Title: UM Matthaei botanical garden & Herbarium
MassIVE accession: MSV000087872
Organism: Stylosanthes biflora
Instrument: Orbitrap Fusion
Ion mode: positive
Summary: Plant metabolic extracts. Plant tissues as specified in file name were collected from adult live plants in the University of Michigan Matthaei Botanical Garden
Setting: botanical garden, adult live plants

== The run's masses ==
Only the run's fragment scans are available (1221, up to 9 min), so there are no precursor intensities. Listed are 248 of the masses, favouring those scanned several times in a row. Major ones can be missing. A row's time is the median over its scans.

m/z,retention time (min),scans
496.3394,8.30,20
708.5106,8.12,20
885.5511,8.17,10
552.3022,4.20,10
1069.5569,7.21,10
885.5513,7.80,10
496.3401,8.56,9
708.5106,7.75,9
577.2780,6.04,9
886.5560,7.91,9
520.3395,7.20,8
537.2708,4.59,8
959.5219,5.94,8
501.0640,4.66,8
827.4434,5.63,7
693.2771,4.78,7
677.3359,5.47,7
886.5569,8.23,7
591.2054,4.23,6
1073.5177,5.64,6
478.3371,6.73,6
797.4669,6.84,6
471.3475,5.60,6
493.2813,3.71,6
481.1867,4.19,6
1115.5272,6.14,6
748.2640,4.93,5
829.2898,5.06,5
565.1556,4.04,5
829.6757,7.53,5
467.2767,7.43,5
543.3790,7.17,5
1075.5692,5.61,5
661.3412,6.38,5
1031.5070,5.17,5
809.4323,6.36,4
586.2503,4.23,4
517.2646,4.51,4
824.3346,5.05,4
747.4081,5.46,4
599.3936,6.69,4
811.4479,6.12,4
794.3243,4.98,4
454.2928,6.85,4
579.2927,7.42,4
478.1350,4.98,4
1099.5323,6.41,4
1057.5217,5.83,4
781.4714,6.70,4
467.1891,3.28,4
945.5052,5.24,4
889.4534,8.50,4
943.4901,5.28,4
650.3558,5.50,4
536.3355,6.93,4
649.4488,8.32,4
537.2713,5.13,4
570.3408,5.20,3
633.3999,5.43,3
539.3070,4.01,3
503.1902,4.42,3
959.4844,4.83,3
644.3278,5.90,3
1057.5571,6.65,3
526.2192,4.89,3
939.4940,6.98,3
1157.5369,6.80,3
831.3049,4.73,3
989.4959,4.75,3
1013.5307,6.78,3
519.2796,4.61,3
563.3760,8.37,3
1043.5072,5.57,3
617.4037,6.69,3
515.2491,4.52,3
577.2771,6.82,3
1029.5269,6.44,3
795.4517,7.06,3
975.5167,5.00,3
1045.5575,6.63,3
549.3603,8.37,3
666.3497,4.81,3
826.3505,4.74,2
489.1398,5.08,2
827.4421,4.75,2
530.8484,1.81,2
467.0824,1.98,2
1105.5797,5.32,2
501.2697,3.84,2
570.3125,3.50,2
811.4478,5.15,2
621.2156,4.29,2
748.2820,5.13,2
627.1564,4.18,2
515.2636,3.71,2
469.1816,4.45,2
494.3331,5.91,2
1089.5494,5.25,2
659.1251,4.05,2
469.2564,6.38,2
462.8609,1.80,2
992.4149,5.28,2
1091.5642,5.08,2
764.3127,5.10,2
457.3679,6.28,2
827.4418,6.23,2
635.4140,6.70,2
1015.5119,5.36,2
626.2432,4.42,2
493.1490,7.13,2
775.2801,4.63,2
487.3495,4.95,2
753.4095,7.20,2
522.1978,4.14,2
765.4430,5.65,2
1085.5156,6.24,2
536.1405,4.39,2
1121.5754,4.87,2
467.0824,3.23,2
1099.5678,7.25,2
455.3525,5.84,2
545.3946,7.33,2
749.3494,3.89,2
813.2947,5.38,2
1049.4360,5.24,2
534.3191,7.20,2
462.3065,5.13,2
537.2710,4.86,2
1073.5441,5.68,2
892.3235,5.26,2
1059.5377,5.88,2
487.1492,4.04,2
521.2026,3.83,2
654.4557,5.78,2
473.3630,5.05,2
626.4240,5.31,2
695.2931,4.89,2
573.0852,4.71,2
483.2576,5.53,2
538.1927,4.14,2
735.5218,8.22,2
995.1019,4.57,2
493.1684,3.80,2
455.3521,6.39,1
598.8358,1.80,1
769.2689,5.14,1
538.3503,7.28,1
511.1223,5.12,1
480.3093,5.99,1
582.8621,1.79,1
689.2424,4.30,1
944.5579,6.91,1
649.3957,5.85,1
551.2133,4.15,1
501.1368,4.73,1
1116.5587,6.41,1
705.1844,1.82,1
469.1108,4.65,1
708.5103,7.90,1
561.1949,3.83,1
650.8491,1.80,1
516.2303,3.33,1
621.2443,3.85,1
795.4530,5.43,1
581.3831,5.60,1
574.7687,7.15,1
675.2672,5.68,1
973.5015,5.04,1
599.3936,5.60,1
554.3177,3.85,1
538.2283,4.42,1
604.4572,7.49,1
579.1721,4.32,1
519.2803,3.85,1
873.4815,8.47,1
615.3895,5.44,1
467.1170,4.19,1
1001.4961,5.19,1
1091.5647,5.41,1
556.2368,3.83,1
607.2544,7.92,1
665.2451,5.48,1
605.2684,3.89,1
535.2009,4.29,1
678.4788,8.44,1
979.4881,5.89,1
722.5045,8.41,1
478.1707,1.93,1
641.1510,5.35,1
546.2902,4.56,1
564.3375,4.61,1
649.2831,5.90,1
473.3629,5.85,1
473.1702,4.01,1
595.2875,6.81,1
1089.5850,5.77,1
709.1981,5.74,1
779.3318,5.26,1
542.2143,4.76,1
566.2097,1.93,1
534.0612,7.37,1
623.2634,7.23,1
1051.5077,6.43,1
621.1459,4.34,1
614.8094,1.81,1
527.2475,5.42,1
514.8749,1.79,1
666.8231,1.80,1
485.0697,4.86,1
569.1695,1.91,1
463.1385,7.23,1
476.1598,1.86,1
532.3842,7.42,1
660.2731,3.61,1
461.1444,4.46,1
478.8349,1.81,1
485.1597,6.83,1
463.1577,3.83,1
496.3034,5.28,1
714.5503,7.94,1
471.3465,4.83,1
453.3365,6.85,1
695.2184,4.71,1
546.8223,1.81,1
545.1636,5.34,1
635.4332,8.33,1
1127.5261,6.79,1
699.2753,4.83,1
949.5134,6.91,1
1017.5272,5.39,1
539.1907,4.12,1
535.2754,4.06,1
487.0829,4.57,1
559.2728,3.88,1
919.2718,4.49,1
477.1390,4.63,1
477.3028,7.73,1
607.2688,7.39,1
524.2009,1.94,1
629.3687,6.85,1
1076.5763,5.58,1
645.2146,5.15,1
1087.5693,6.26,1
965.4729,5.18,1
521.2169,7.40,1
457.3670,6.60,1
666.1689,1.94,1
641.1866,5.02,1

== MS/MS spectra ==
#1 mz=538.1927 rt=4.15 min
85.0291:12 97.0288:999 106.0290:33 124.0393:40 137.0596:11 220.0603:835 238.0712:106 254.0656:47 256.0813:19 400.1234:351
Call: [M+H]+ of C25H31NO12; a weak lead is O=C(OCC1(O)COC(OC2C(Oc3ccc(CCO)cc3)OC(CO)C(O)C2O)C1O)c1cccnc1 or something close to it. (p = 0.56). Class: Organooxygen compounds.
Peak assignments:
- m/z 97.0288 C5H5O2+
- m/z 124.0393 C6H6NO2+
- m/z 220.0603 C11H10NO4+
- m/z 238.0712 C11H12NO5+
- m/z 254.0656 C11H12NO6+
- m/z 400.1234 C17H22NO10+

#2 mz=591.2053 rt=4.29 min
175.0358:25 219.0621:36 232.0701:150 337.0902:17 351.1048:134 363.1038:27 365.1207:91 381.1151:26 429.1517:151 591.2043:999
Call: [M+Na]+ of C27H36O13; a weak lead is Citrusin B, COc1cc(C(O)C(CO)Oc2c(OC)cc(C=CCO)cc2OC)ccc1OC1OC(CO)C(O)C(O)C1O or something close to it. (p = 0.61). Class: Lignan glycosides.
Peak assignments:
- m/z 175.0358 C8H8NaO3+
- m/z 219.0621 C10H12NaO4+
- m/z 232.0701 C11H13NaO4+•
- m/z 337.0902 C14H18NaO8+
- m/z 351.1048 C15H20NaO8+
- m/z 363.1038 C16H20NaO8+
- m/z 365.1207 C16H22NaO8+
- m/z 381.1151 C16H22NaO9+
- m/z 429.1517 C21H26NaO8+
- m/z 591.2043 C27H36NaO13+ precursor

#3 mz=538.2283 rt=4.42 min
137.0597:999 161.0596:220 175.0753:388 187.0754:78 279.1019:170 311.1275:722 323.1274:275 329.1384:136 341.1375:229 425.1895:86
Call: [M+NH4]+ of C26H32O11; a weak lead is COc1cc(C2Oc3c(OC)cc(C=CCO)cc3C2COC2OC(CO)C(O)C(O)C2O)ccc1O or something close to it. (p = 0.51). Class: 2-arylbenzofuran flavonoids.
Peak assignments:
- m/z 137.0597 C8H9O2+
- m/z 161.0596 C10H9O2+
- m/z 175.0753 C11H11O2+
- m/z 187.0754 C12H11O2+
- m/z 279.1019 C18H15O3+
- m/z 311.1275 C19H19O4+
- m/z 329.1384 C19H21O5+
- m/z 341.1375 C20H21O5+

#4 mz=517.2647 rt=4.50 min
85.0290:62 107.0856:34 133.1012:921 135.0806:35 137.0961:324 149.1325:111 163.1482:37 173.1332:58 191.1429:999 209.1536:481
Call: [M+H]+ of C25H40O11; a weak lead is Gusanlungionoside A, CC1=CC(=O)CC(C)(C)C1C=CC(C)OC1OC(CO)C(O)C(O)C1OC1OC(C)C(O)C(O)C1O or something close to it. (p = 0.51). Class: Fatty Acyls.
Peak assignments:
- m/z 85.0290 C4H5O2+
- m/z 133.1012 C10H13+
- m/z 137.0961 C9H13O+
- m/z 149.1325 C11H17+
- m/z 173.1332 C13H17+
- m/z 191.1429 C13H19O+
- m/z 209.1536 C13H21O2+
Possible structures for C25H40O11 [M+H]+ (probability):
- Gusanlungionoside A, CC1=CC(=O)CC(C)(C)C1C=CC(C)OC1OC(CO)C(O)C(O)C1OC1OC(C)C(O)C(O)C1O, p=6%
- Eriojaposide B, CC1=CC(=O)CC(C)(C)C1C=CC(C)OC1OC(COC2OC(C)C(O)C(O)C2O)C(O)C(O)C1O, p=4%
- none of these, p=90%

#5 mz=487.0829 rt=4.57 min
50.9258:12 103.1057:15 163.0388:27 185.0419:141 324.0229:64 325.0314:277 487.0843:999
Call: [M+Na]+ of C21H20O12; a weak lead is Hyperoside, O=c1c(OC2OC(CO)C(O)C(O)C2O)c(-c2ccc(O)c(O)c2)oc2cc(O)cc(O)c12 or something close to it. (p = 0.64). Class: Flavonoids.
Peak assignments:
- m/z 163.0388 C9H7O3+
- m/z 185.0419 C6H10NaO5+
- m/z 324.0229 C15H9NaO7+•
- m/z 325.0314 C15H10NaO7+
- m/z 487.0843 C21H20NaO12+ precursor

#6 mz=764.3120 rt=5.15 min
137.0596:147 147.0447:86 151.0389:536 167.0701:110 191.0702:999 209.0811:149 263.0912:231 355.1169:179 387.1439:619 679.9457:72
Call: [M+NH4]+ of C37H46O16; a weak lead is COc1cc(C2OC(c3cc(OC)c(OC(CO)C(O)c4ccc(OC5OC(CO)C(O)C(O)C5O)c(OC)c4)c(OC)c3)C3COCC23)ccc1O or something close to it. (p = 0.52). Class: Lignan glycosides.
Peak assignments:
- m/z 137.0596 C8H9O2+
- m/z 147.0447 C9H7O2+
- m/z 151.0389 C8H7O3+
- m/z 167.0701 C9H11O3+
- m/z 191.0702 C11H11O3+
- m/z 209.0811 C11H13O4+
- m/z 263.0912 C14H15O5+
- m/z 355.1169 C20H19O6+
- m/z 387.1439 C21H23O7+

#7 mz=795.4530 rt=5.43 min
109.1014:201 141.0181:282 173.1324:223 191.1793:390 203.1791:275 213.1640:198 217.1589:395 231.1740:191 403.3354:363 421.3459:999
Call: [M+H]+ of C42H66O14; a weak lead is CC1(C)CC(=O)C2(C)CCC3(C)C(=CCC4C5(C)CCC(OC6OC(C(=O)O)C(O)C(O)C6OC6OC(CO)C(O)C(O)C6O)C(C)(CO)C5CCC43C)C2C1 or something close to it. (p = 0.67).
Peak assignments:
- m/z 109.1014 C8H13+
- m/z 141.0181 C6H5O4+
- m/z 173.1324 C13H17+
- m/z 191.1793 C14H23+
- m/z 203.1791 C15H23+
- m/z 213.1640 C16H21+
- m/z 217.1589 C15H21O+
- m/z 231.1740 C16H23O+
- m/z 403.3354 C30H43+
- m/z 421.3459 C30H45O+

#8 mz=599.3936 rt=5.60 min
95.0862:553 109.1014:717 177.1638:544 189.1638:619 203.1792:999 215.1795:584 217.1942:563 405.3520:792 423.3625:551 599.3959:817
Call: [M+H-2H2O]+ of C36H58O9; a weak lead is soyasapogenol B 3-O-beta-glucuronide, CC1(C)CC(O)C2(C)CCC3(C)C(=CCC4C5(C)CCC(OC6OC(C(=O)O)C(O)C(O)C6O)C(C)(CO)C5CCC43C)C2C1 or something close to it. (p = 0.50).
Peak assignments:
- m/z 95.0862 C7H11+
- m/z 109.1014 C8H13+
- m/z 177.1638 C13H21+
- m/z 189.1638 C14H21+
- m/z 203.1792 C15H23+
- m/z 215.1795 C16H23+
- m/z 217.1942 C16H25+
- m/z 405.3520 C30H45+
- m/z 423.3625 C30H47O+
- m/z 599.3959 C36H55O7+ precursor
Possible structures for C36H58O9 [M+H-2H2O]+ (probability):
- soyasapogenol B 3-O-beta-glucuronide, CC1(C)CC(O)C2(C)CCC3(C)C(=CCC4C5(C)CCC(OC6OC(C(=O)O)C(O)C(O)C6O)C(C)(CO)C5CCC43C)C2C1, p=24%
- none of these, p=76%

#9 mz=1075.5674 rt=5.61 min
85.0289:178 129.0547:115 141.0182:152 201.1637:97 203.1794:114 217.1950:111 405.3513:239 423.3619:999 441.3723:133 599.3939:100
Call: [M+H]+ of C53H86O22; probably CC1OC(OC2CC(C)(C)CC3C4=CCC5C6(C)CCC(OC7OC(C(=O)O)C(O)C(O)C7OC7OC(CO)C(O)C(O)C7OC7OCC(O)C(O)C7O)C(C)(CO)C6CCC5(C)C4(C)CCC23C)C(O)C(O)C1O or a near isomer. (p = 0.83).
Peak assignments:
- m/z 85.0289 C4H5O2+
- m/z 129.0547 C6H9O3+
- m/z 141.0182 C6H5O4+
- m/z 201.1637 C15H21+
- m/z 203.1794 C15H23+
- m/z 217.1950 C16H25+
- m/z 405.3513 C30H45+
- m/z 423.3619 C30H47O+
- m/z 441.3723 C30H49O2+
- m/z 599.3939 C36H55O7+

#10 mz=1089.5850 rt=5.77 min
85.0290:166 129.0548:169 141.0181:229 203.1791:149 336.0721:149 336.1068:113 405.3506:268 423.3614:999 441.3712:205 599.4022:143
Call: [M+H]+ of C54H88O22; a weak lead is CC1OC(OC2C(OC3C(OC4CCC5(C)C(CCC6(C)C5CC=C5C7CC(C)(C)CC(OC8OC(C)C(O)C(O)C8O)C7(C)CCC56C)C4(C)CO)OC(C(=O)O)C(O)C3O)OC(CO)C(O)C2O)C(O)C(O)C1O or something close to it. (p = 0.52).
Peak assignments:
- m/z 85.0290 C4H5O2+
- m/z 129.0548 C6H9O3+
- m/z 141.0181 C6H5O4+
- m/z 203.1791 C15H23+
- m/z 336.1068 C13H20O10+•
- m/z 405.3506 C30H45+
- m/z 423.3614 C30H47O+
- m/z 441.3712 C30H49O2+
- m/z 599.4022 C29H59O12+

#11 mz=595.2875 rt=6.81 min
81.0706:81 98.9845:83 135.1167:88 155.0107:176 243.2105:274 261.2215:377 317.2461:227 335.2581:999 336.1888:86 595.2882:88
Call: Probably LPI 18:3, C27H47O12P, as [M+H]+. (p = 0.85).
Peak assignments:
- m/z 81.0706 C6H9+
- m/z 98.9845 H4O4P+
- m/z 135.1167 C10H15+
- m/z 155.0107 C3H8O5P+
- m/z 243.2105 C18H27+
- m/z 261.2215 C18H29O+
- m/z 335.2581 C21H35O3+
- m/z 595.2882 C27H48O12P+ precursor

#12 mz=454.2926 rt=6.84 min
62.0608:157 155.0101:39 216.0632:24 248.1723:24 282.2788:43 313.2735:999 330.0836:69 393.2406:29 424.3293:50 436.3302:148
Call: lysophosphatidylethanolamine; LPE 16:0; C21H44NO7P; [M+H]+.
Peak assignments:
- m/z 62.0608 C2H8NO+
- m/z 282.2788 C18H36NO+
- m/z 313.2735 C19H37O3+

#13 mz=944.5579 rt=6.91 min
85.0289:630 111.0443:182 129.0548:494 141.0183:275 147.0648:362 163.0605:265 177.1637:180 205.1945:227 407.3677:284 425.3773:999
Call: C48H78O17, [M+NH4]+, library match (level 2). SMILES CC1OC(OC2C(OC3C(OC4CCC5(C)C(CCC6(C)C5CC=C5C7CC(C)(C)CC(O)C7(C)CCC56C)C4(C)C)OC(C(=O)O)C(O)C3O)OC(CO)C(O)C2O)C(O)C(O)C1O No standard was run, so an isomer is possible. Class: Prenol lipids.
Peak assignments:
- m/z 85.0289 C4H5O2+
- m/z 111.0443 C6H7O2+
- m/z 129.0548 C6H9O3+
- m/z 141.0183 C6H5O4+
- m/z 147.0648 C6H11O4+
- m/z 163.0605 C6H11O5+
- m/z 177.1637 C13H21+
- m/z 205.1945 C15H25+
- m/z 407.3677 C30H47+
- m/z 425.3773 C30H49O+

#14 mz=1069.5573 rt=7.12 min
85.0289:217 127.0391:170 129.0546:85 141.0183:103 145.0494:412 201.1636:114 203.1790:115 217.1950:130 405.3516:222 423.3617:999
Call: [M+H]+ of C54H84O21; probably Soyasaponin bg, CC1=C(O)C(=O)CC(OC2CC(C)(C)CC3C4=CCC5C6(C)CCC(OC7OC(C(=O)O)C(O)C(O)C7OC7OC(CO)C(O)C(O)C7OC7OC(C)C(O)C(O)C7O)C(C)(CO)C6CCC5(C)C4(C)CCC23C)O1 or a near isomer. (p = 0.86).
Peak assignments:
- m/z 85.0289 C4H5O2+
- m/z 127.0391 C6H7O3+
- m/z 129.0546 C6H9O3+
- m/z 141.0183 C6H5O4+
- m/z 145.0494 C6H9O4+
- m/z 201.1636 C15H21+
- m/z 203.1790 C15H23+
- m/z 217.1950 C16H25+
- m/z 405.3516 C30H45+
- m/z 423.3617 C30H47O+
Possible structures (probability):
- Soyasaponin bg, CC1=C(O)C(=O)CC(OC2CC(C)(C)CC3C4=CCC5C6(C)CCC(OC7OC(C(=O)O)C(O)C(O)C7OC7OC(CO)C(O)C(O)C7OC7OC(C)C(O)C(O)C7O)C(C)(CO)C6CCC5(C)C4(C)CCC23C)O1 as [M+H]+, p=21%
- Primulic acid, CC1OC(OC2C(OC3CCC4(C)C(CCC5(C)C4CC=C4C6CC(C)(C)CCC6(CO)C(O)CC45C)C3(C)C)OC(C(=O)O)C(OC3OC(COC4OC(CO)C(O)C(O)C4O)C(O)C(O)C3O)C2O)C(O)C(O)C1O as [M+H-2H2O]+, p=3%
- none of these, p=76%

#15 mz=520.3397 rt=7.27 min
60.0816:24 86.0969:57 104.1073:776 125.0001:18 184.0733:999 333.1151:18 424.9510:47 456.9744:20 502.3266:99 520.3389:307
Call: [M+H]+ of LPC 18:2, C26H50NO7P (rule-based lipid annotation).
Peak assignments:
- m/z 86.0969 C5H12N+
- m/z 104.1073 C5H14NO+
- m/z 184.0733 C5H15NO4P+
- m/z 520.3389 C26H51NO7P+ precursor

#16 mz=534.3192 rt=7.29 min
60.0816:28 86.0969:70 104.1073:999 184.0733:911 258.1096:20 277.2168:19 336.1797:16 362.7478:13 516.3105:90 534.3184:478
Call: Probably PC 18:2, C26H48NO8P, as [M+H]+. (p = 0.88).
Peak assignments:
- m/z 86.0969 C5H12N+
- m/z 104.1073 C5H14NO+
- m/z 184.0733 C5H15NO4P+
- m/z 516.3105 C26H47NO7P+
- m/z 534.3184 C26H49NO8P+ precursor

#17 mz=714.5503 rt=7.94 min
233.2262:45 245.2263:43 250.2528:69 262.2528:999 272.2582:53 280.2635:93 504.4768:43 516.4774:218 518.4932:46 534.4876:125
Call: Tentatively the lipid HexCer 34:2;O3 (C40H75NO9, [M+H]+). (p = 0.51).
Peak assignments:
- m/z 233.2262 C17H29+
- m/z 245.2263 C18H29+
- m/z 250.2528 C17H32N+
- m/z 262.2528 C18H32N+
- m/z 272.2582 C16H34NO2+
- m/z 280.2635 C18H34NO+
- m/z 504.4768 C33H62NO2+
- m/z 516.4774 C34H62NO2+
- m/z 518.4932 C34H64NO2+
- m/z 534.4876 C34H64NO3+

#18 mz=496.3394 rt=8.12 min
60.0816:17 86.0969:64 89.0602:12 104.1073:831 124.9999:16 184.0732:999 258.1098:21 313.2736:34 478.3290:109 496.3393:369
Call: LPC 16:0, C24H50NO7P, [M+H]+; lysophosphatidylcholine by its class-specific fragments. The spectrum gives chain length, not branching or attachment site.
Peak assignments:
- m/z 86.0969 C5H12N+
- m/z 104.1073 C5H14NO+
- m/z 184.0732 C5H15NO4P+
- m/z 478.3290 C24H49NO6P+
- m/z 496.3393 C24H51NO7P+ precursor

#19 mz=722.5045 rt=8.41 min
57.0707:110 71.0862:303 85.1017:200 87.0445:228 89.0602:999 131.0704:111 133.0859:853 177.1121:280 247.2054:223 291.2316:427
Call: [M+NH4]+ of C37H68O12; a weak lead is CCCCCCCCCc1ccc(OCCOCCOCCOCCOCCOCCOCCOCCOCCOCCOCCO)cc1 or something close to it. (p = 0.52). Class: Phenol ethers.
Peak assignments:
- m/z 57.0707 C4H9+
- m/z 71.0862 C5H11+
- m/z 85.1017 C6H13+
- m/z 87.0445 C4H7O2+
- m/z 89.0602 C4H9O2+
- m/z 131.0704 C6H11O3+
- m/z 133.0859 C6H13O3+
- m/z 177.1121 C8H17O4+
- m/z 247.2054 C17H27O+
- m/z 291.2316 C19H31O2+
Possible structures for C37H68O12 [M+NH4]+ (probability):
- CCCCCCCCCc1ccc(OCCOCCOCCOCCOCCOCCOCCOCCOCCOCCOCCO)cc1, p=37%
- CCCCCCC(C)(C)c1ccc(OCCOCCOCCOCCOCCOCCOCCOCCOCCOCCOCCO)cc1, p=11%
- CCC(C)CCC(CC)c1ccc(OCCOCCOCCOCCOCCOCCOCCOCCOCCOCCOCCO)cc1, p=6%
- none of these, p=46%

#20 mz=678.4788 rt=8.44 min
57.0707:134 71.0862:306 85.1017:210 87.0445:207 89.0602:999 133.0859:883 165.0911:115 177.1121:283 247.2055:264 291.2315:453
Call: [M+NH4]+ of C35H64O11; a weak lead is CCCCCCCCCc1ccc(OCCOCCOCCOCCOCCOCCOCCOCCOCCOCCO)cc1 or something close to it. (p = 0.52).
Peak assignments:
- m/z 57.0707 C4H9+
- m/z 71.0862 C5H11+
- m/z 85.1017 C6H13+
- m/z 87.0445 C4H7O2+
- m/z 89.0602 C4H9O2+
- m/z 133.0859 C6H13O3+
- m/z 165.0911 C10H13O2+
- m/z 177.1121 C8H17O4+
- m/z 247.2055 C17H27O+
- m/z 291.2315 C19H31O2+
Possible structures for C35H64O11 [M+NH4]+ (probability):
- CCCCCCCCCc1ccc(OCCOCCOCCOCCOCCOCCOCCOCCOCCOCCO)cc1, p=18%
- CCCCCCC(C)(C)c1ccc(OCCOCCOCCOCCOCCOCCOCCOCCOCCOCCO)cc1, p=14%
- CC(C)CC(C)CC(C)c1ccc(OCCOCCOCCOCCOCCOCCOCCOCCOCCOCCO)cc1, p=6%
- none of these, p=62%

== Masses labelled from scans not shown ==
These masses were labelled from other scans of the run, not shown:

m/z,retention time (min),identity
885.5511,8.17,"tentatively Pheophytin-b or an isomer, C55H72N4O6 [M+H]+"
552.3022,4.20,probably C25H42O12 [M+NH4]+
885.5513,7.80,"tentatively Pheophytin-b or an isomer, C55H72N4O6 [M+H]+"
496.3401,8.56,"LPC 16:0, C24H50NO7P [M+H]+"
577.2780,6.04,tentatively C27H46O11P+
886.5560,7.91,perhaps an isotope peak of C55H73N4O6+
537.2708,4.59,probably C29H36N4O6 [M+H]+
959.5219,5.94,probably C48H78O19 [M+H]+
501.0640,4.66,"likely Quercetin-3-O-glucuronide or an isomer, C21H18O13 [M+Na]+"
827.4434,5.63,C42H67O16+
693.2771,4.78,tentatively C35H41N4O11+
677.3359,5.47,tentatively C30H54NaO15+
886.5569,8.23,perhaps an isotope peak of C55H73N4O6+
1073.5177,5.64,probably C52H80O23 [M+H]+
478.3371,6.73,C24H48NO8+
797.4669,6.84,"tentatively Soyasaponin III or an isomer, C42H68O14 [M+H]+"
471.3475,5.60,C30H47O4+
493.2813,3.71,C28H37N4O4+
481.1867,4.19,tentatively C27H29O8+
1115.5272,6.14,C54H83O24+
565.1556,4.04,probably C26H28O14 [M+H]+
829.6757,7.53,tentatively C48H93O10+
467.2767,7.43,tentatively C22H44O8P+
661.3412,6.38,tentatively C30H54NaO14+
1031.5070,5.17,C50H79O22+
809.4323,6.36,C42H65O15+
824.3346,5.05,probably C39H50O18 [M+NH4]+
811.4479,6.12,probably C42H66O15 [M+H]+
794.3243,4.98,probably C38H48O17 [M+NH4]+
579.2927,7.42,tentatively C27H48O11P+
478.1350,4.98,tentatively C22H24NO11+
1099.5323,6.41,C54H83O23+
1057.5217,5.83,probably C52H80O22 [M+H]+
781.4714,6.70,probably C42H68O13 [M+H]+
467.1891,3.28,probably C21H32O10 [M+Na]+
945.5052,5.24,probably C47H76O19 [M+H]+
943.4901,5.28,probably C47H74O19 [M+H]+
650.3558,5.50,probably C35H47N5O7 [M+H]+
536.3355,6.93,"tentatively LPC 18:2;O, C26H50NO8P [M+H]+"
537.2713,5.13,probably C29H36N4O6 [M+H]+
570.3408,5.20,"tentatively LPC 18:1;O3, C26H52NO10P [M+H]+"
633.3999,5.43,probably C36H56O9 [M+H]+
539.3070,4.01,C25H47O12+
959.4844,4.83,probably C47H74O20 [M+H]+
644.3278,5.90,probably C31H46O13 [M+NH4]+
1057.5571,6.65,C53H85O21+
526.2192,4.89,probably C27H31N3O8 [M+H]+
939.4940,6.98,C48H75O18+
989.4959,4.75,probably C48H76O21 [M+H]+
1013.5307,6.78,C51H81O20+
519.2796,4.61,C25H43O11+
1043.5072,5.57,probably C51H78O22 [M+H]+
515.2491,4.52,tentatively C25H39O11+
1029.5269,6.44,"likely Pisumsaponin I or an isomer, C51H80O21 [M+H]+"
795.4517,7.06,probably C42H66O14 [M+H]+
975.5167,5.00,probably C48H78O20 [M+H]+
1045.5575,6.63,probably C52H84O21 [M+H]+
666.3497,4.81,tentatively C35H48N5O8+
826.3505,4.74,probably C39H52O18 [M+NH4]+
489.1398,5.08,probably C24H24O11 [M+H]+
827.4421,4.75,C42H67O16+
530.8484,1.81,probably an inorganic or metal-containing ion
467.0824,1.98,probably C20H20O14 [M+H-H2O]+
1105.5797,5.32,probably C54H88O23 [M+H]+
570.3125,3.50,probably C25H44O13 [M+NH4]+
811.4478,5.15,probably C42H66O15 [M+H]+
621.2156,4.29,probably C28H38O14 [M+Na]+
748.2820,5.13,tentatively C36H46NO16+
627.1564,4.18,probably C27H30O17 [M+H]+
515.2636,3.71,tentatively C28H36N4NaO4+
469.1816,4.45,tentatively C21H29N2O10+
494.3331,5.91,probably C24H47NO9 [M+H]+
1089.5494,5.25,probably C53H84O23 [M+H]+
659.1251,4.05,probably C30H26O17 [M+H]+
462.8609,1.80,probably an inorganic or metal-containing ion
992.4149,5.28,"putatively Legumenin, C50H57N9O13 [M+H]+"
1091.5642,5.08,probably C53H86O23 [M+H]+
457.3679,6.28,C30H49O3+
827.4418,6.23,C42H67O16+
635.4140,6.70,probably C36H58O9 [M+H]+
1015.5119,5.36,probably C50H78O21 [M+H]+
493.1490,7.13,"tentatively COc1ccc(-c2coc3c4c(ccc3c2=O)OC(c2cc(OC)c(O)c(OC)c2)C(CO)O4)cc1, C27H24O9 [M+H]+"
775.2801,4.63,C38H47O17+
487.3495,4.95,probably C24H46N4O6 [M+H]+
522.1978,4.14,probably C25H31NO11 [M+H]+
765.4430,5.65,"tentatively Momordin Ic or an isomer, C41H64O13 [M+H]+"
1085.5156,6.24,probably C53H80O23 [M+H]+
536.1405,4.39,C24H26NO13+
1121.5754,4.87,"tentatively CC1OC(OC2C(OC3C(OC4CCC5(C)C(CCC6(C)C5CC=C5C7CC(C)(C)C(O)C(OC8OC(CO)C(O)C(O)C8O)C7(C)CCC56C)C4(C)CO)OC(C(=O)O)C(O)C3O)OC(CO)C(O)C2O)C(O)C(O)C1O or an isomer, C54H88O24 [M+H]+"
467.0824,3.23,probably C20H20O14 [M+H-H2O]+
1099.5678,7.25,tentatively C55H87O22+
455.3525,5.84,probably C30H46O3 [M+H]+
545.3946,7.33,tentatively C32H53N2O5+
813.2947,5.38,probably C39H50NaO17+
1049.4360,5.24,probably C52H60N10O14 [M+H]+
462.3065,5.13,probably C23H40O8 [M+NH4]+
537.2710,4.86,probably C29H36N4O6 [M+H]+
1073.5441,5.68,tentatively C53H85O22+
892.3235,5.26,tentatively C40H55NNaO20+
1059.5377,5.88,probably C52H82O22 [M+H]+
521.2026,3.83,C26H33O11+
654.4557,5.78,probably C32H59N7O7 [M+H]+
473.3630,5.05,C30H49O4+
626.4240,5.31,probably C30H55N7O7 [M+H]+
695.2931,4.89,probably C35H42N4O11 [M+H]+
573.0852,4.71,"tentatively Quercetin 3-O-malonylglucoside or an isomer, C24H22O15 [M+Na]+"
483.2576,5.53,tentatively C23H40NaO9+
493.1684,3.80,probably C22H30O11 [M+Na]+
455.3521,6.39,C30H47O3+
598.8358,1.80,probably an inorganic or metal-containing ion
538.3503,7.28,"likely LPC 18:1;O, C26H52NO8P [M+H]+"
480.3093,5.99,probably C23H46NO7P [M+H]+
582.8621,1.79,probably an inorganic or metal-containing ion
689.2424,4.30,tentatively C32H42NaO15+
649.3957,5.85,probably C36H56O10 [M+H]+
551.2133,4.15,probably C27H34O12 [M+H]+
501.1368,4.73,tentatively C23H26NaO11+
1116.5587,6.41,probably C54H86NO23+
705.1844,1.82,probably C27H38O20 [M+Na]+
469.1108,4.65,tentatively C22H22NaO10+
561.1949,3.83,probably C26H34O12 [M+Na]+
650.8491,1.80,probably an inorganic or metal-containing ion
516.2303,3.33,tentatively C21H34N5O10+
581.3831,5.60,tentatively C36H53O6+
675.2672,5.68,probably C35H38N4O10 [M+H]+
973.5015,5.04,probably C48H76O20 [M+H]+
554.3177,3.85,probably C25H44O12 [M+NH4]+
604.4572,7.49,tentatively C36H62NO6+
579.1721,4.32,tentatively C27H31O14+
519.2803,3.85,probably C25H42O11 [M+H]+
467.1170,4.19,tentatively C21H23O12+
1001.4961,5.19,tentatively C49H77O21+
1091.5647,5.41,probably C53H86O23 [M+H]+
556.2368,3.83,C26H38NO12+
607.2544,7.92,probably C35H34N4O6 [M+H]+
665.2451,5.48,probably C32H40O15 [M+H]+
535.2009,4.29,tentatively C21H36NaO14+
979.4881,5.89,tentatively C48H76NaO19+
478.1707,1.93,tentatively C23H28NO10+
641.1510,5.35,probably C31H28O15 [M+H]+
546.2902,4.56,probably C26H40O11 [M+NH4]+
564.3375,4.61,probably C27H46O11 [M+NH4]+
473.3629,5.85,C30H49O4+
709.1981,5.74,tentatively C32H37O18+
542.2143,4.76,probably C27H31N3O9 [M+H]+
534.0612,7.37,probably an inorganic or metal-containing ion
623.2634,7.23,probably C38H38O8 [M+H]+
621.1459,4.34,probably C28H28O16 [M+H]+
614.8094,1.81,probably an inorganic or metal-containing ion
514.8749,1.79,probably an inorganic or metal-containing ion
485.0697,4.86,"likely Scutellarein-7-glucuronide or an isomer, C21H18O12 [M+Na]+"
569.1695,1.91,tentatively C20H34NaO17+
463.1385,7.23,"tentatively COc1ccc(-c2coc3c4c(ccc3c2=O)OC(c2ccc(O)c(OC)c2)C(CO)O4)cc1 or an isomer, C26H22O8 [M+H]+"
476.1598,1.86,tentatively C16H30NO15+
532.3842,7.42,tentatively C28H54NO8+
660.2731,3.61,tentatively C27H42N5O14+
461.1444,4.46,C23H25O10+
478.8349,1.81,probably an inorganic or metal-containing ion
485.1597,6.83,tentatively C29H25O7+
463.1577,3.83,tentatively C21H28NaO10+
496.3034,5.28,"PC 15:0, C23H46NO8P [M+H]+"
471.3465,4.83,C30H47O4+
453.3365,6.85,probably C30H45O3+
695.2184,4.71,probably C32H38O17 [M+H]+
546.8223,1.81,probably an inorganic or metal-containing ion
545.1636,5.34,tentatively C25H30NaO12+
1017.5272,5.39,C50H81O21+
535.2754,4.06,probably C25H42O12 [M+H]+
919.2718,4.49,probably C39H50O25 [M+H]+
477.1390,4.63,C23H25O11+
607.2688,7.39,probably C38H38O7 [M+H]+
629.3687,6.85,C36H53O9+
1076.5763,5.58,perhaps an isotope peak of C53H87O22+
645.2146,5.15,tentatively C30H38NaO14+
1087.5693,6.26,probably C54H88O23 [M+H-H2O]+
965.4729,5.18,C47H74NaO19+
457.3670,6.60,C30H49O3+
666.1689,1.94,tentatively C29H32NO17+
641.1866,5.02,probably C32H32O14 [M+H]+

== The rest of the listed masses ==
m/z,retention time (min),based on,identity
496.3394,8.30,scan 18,"LPC 16:0, C24H50NO7P [M+H]+"
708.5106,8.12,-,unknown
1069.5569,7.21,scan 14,"likely Soyasaponin bg or an isomer, C54H84O21 [M+H]+"
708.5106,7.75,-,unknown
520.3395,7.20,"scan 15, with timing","LPC 18:2, C26H50NO7P [M+H]+, though it may just be [M+H-H2O]+ of the molecule that gives 538.3503 (likely LPC 18:1;O)"
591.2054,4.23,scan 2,"tentatively Citrusin B or an isomer, C27H36O13 [M+Na]+"
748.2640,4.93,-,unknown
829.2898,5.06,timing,probably [M+Na]+ of the molecule that gives 824.3346 (C39H50O18)
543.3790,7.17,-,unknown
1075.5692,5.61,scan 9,"likely CC1OC(OC2CC(C)(C)CC3C4=CCC5C6(C)CCC(OC7OC(C(=O)O)C(O)C(O)C7OC7OC(CO)C(O)C(O)C7OC7OCC(O)C(O)C7O)C(C)(CO)C6CCC5(C)C4(C)CCC23C)C(O)C(O)C1O or an isomer, C53H86O22 [M+H]+"
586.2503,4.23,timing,probably [M+NH4]+ of the molecule that gives 591.2054 (tentatively Citrusin B or an isomer)
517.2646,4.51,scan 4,"tentatively Gusanlungionoside A or an isomer, C25H40O11 [M+H]+"
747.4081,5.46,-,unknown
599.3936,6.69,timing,probably [M+H-2H2O]+ of the molecule that gives 635.4140 (C36H58O9)
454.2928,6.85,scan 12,"LPE 16:0, C21H44NO7P [M+H]+"
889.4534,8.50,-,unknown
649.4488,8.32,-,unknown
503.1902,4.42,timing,probably [M+H-H2O]+ of the molecule that gives 538.2283 (C26H32O11)
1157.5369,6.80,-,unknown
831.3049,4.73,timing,probably [M+Na]+ of the molecule that gives 826.3505 (C39H52O18)
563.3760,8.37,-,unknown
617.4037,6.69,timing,probably [M+H-H2O]+ of the molecule that gives 635.4140 (C36H58O9)
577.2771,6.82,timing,probably [M+H-H2O]+ of the molecule that gives 595.2875 (likely LPI 18:3)
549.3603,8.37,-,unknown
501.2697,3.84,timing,probably [M+H-H2O]+ of the molecule that gives 519.2803 (C25H42O11)
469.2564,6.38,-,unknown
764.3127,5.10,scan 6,"tentatively COc1cc(C2OC(c3cc(OC)c(OC(CO)C(O)c4ccc(OC5OC(CO)C(O)C(O)C5O)c(OC)c4)c(OC)c3)C3COCC23)ccc1O or an isomer, C37H46O16 [M+NH4]+"
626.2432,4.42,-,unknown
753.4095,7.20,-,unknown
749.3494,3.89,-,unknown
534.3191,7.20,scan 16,"likely PC 18:2, C26H48NO8P [M+H]+"
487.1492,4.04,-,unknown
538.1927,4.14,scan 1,"tentatively O=C(OCC1(O)COC(OC2C(Oc3ccc(CCO)cc3)OC(CO)C(O)C2O)C1O)c1cccnc1 or an isomer, C25H31NO12 [M+H]+"
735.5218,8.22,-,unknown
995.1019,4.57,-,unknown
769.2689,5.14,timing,probably [M+Na]+ of the molecule that gives 764.3127 (C37H46O16)
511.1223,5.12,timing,probably [M+Na]+ of the molecule that gives 489.1398 (C24H24O11)
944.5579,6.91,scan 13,"putatively CC1OC(OC2C(OC3C(OC4CCC5(C)C(CCC6(C)C5CC=C5C7CC(C)(C)CC(O)C7(C)CCC56C)C4(C)C)OC(C(=O)O)C(O)C3O)OC(CO)C(O)C2O)C(O)C(O)C1O or an isomer, C48H78O17 [M+NH4]+"
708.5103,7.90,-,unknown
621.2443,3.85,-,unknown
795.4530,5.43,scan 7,"tentatively CC1(C)CC(=O)C2(C)CCC3(C)C(=CCC4C5(C)CCC(OC6OC(C(=O)O)C(O)C(O)C6OC6OC(CO)C(O)C(O)C6O)C(C)(CO)C5CCC43C)C2C1 or an isomer, C42H66O14 [M+H]+"
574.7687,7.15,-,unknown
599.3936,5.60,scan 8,"tentatively soyasapogenol B 3-O-beta-glucuronide or an isomer, C36H58O9 [M+H-2H2O]+"
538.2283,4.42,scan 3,"tentatively COc1cc(C2Oc3c(OC)cc(C=CCO)cc3C2COC2OC(CO)C(O)C(O)C2O)ccc1O or an isomer, C26H32O11 [M+NH4]+"
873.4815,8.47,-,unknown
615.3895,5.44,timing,probably [M+H-H2O]+ of the molecule that gives 633.3999 (C36H56O9)
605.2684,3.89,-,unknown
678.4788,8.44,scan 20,"tentatively CCCCCCCCCc1ccc(OCCOCCOCCOCCOCCOCCOCCOCCOCCOCCO)cc1 or an isomer, C35H64O11 [M+NH4]+, usually a lab contaminant"
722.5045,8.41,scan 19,"tentatively CCCCCCCCCc1ccc(OCCOCCOCCOCCOCCOCCOCCOCCOCCOCCOCCO)cc1 or an isomer, C37H68O12 [M+NH4]+, usually a lab contaminant"
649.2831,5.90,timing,probably [M+Na]+ of the molecule that gives 644.3278 (C31H46O13)
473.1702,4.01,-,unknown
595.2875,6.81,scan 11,"likely LPI 18:3, C27H47O12P [M+H]+"
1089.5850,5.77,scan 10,"tentatively CC1OC(OC2C(OC3C(OC4CCC5(C)C(CCC6(C)C5CC=C5C7CC(C)(C)CC(OC8OC(C)C(O)C(O)C8O)C7(C)CCC56C)C4(C)CO)OC(C(=O)O)C(O)C3O)OC(CO)C(O)C2O)C(O)C(O)C1O or an isomer, C54H88O22 [M+H]+"
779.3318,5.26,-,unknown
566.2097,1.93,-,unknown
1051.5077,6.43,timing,probably [M+Na]+ of the molecule that gives 1029.5269 (likely Pisumsaponin I or an isomer)
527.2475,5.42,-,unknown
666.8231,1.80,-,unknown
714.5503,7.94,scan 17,"tentatively HexCer 34:2;O3, C40H75NO9 [M+H]+"
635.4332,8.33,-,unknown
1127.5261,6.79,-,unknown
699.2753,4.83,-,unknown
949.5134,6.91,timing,probably [M+Na]+ of the molecule that gives 944.5579 (C48H78O17)
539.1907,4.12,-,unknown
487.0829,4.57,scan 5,"tentatively Hyperoside or an isomer, C21H20O12 [M+Na]+"
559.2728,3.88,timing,probably [M+Na]+ of the molecule that gives 554.3177 (C25H44O12)
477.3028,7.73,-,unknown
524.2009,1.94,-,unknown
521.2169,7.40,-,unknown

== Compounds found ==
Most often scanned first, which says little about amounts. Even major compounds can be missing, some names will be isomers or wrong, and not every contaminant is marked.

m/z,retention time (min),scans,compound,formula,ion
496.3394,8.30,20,LPC 16:0,C24H50NO7P,[M+H]+
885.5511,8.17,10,tentatively Pheophytin-b or an isomer,C55H72N4O6,[M+H]+
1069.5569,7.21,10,likely Soyasaponin bg or an isomer,C54H84O21,[M+H]+
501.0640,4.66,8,likely Quercetin-3-O-glucuronide or an isomer,C21H18O13,[M+Na]+
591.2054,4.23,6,tentatively Citrusin B or an isomer,C27H36O13,[M+Na]+
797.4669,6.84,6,tentatively Soyasaponin III or an isomer,C42H68O14,[M+H]+
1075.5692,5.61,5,likely CC1OC(OC2CC(C)(C)CC3C4=CCC5C6(C)CCC(OC7OC(C(=O)O)C(O)C(O)C7OC7OC(CO)C(O)C(O)C7OC7OCC(O)C(O)C7O)C(C)(CO)C6CCC5(C)C4(C)CCC23C)C(O)C(O)C1O or an isomer,C53H86O22,[M+H]+
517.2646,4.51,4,tentatively Gusanlungionoside A or an isomer,C25H40O11,[M+H]+
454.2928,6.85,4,LPE 16:0,C21H44NO7P,[M+H]+
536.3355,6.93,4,tentatively LPC 18:2;O,C26H50NO8P,[M+H]+
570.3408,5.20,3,tentatively LPC 18:1;O3,C26H52NO10P,[M+H]+
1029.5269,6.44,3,likely Pisumsaponin I or an isomer,C51H80O21,[M+H]+
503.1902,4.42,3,tentatively COc1cc(C2Oc3c(OC)cc(C=CCO)cc3C2COC2OC(CO)C(O)C(O)C2O)ccc1O or an isomer,C26H32O11,probably [M+H-H2O]+
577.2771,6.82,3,likely LPI 18:3,C27H47O12P,probably [M+H-H2O]+
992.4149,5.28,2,putatively Legumenin,C50H57N9O13,[M+H]+
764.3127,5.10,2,tentatively COc1cc(C2OC(c3cc(OC)c(OC(CO)C(O)c4ccc(OC5OC(CO)C(O)C(O)C5O)c(OC)c4)c(OC)c3)C3COCC23)ccc1O or an isomer,C37H46O16,[M+NH4]+
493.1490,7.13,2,tentatively COc1ccc(-c2coc3c4c(ccc3c2=O)OC(c2cc(OC)c(O)c(OC)c2)C(CO)O4)cc1,C27H24O9,[M+H]+
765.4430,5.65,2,tentatively Momordin Ic or an isomer,C41H64O13,[M+H]+
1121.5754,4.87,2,tentatively CC1OC(OC2C(OC3C(OC4CCC5(C)C(CCC6(C)C5CC=C5C7CC(C)(C)C(O)C(OC8OC(CO)C(O)C(O)C8O)C7(C)CCC56C)C4(C)CO)OC(C(=O)O)C(O)C3O)OC(CO)C(O)C2O)C(O)C(O)C1O or an isomer,C54H88O24,[M+H]+
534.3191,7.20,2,likely PC 18:2,C26H48NO8P,[M+H]+
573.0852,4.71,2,tentatively Quercetin 3-O-malonylglucoside or an isomer,C24H22O15,[M+Na]+
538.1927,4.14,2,tentatively O=C(OCC1(O)COC(OC2C(Oc3ccc(CCO)cc3)OC(CO)C(O)C2O)C1O)c1cccnc1 or an isomer,C25H31NO12,[M+H]+
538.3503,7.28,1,likely LPC 18:1;O,C26H52NO8P,[M+H]+
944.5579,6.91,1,putatively CC1OC(OC2C(OC3C(OC4CCC5(C)C(CCC6(C)C5CC=C5C7CC(C)(C)CC(O)C7(C)CCC56C)C4(C)C)OC(C(=O)O)C(O)C3O)OC(CO)C(O)C2O)C(O)C(O)C1O or an isomer,C48H78O17,[M+NH4]+
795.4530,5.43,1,tentatively CC1(C)CC(=O)C2(C)CCC3(C)C(=CCC4C5(C)CCC(OC6OC(C(=O)O)C(O)C(O)C6OC6OC(CO)C(O)C(O)C6O)C(C)(CO)C5CCC43C)C2C1 or an isomer,C42H66O14,[M+H]+
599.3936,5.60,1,tentatively soyasapogenol B 3-O-beta-glucuronide or an isomer,C36H58O9,[M+H-2H2O]+
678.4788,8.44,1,"tentatively CCCCCCCCCc1ccc(OCCOCCOCCOCCOCCOCCOCCOCCOCCOCCO)cc1 or an isomer, usually a lab contaminant",C35H64O11,[M+NH4]+
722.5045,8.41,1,"tentatively CCCCCCCCCc1ccc(OCCOCCOCCOCCOCCOCCOCCOCCOCCOCCOCCO)cc1 or an isomer, usually a lab contaminant",C37H68O12,[M+NH4]+
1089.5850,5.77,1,tentatively CC1OC(OC2C(OC3C(OC4CCC5(C)C(CCC6(C)C5CC=C5C7CC(C)(C)CC(OC8OC(C)C(O)C(O)C8O)C7(C)CCC56C)C4(C)CO)OC(C(=O)O)C(O)C3O)OC(CO)C(O)C2O)C(O)C(O)C1O or an isomer,C54H88O22,[M+H]+
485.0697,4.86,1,likely Scutellarein-7-glucuronide or an isomer,C21H18O12,[M+Na]+
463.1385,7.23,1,tentatively COc1ccc(-c2coc3c4c(ccc3c2=O)OC(c2ccc(O)c(OC)c2)C(CO)O4)cc1 or an isomer,C26H22O8,[M+H]+
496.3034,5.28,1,PC 15:0,C23H46NO8P,[M+H]+
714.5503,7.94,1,tentatively HexCer 34:2;O3,C40H75NO9,[M+H]+
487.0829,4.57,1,tentatively Hyperoside or an isomer,C21H20O12,[M+Na]+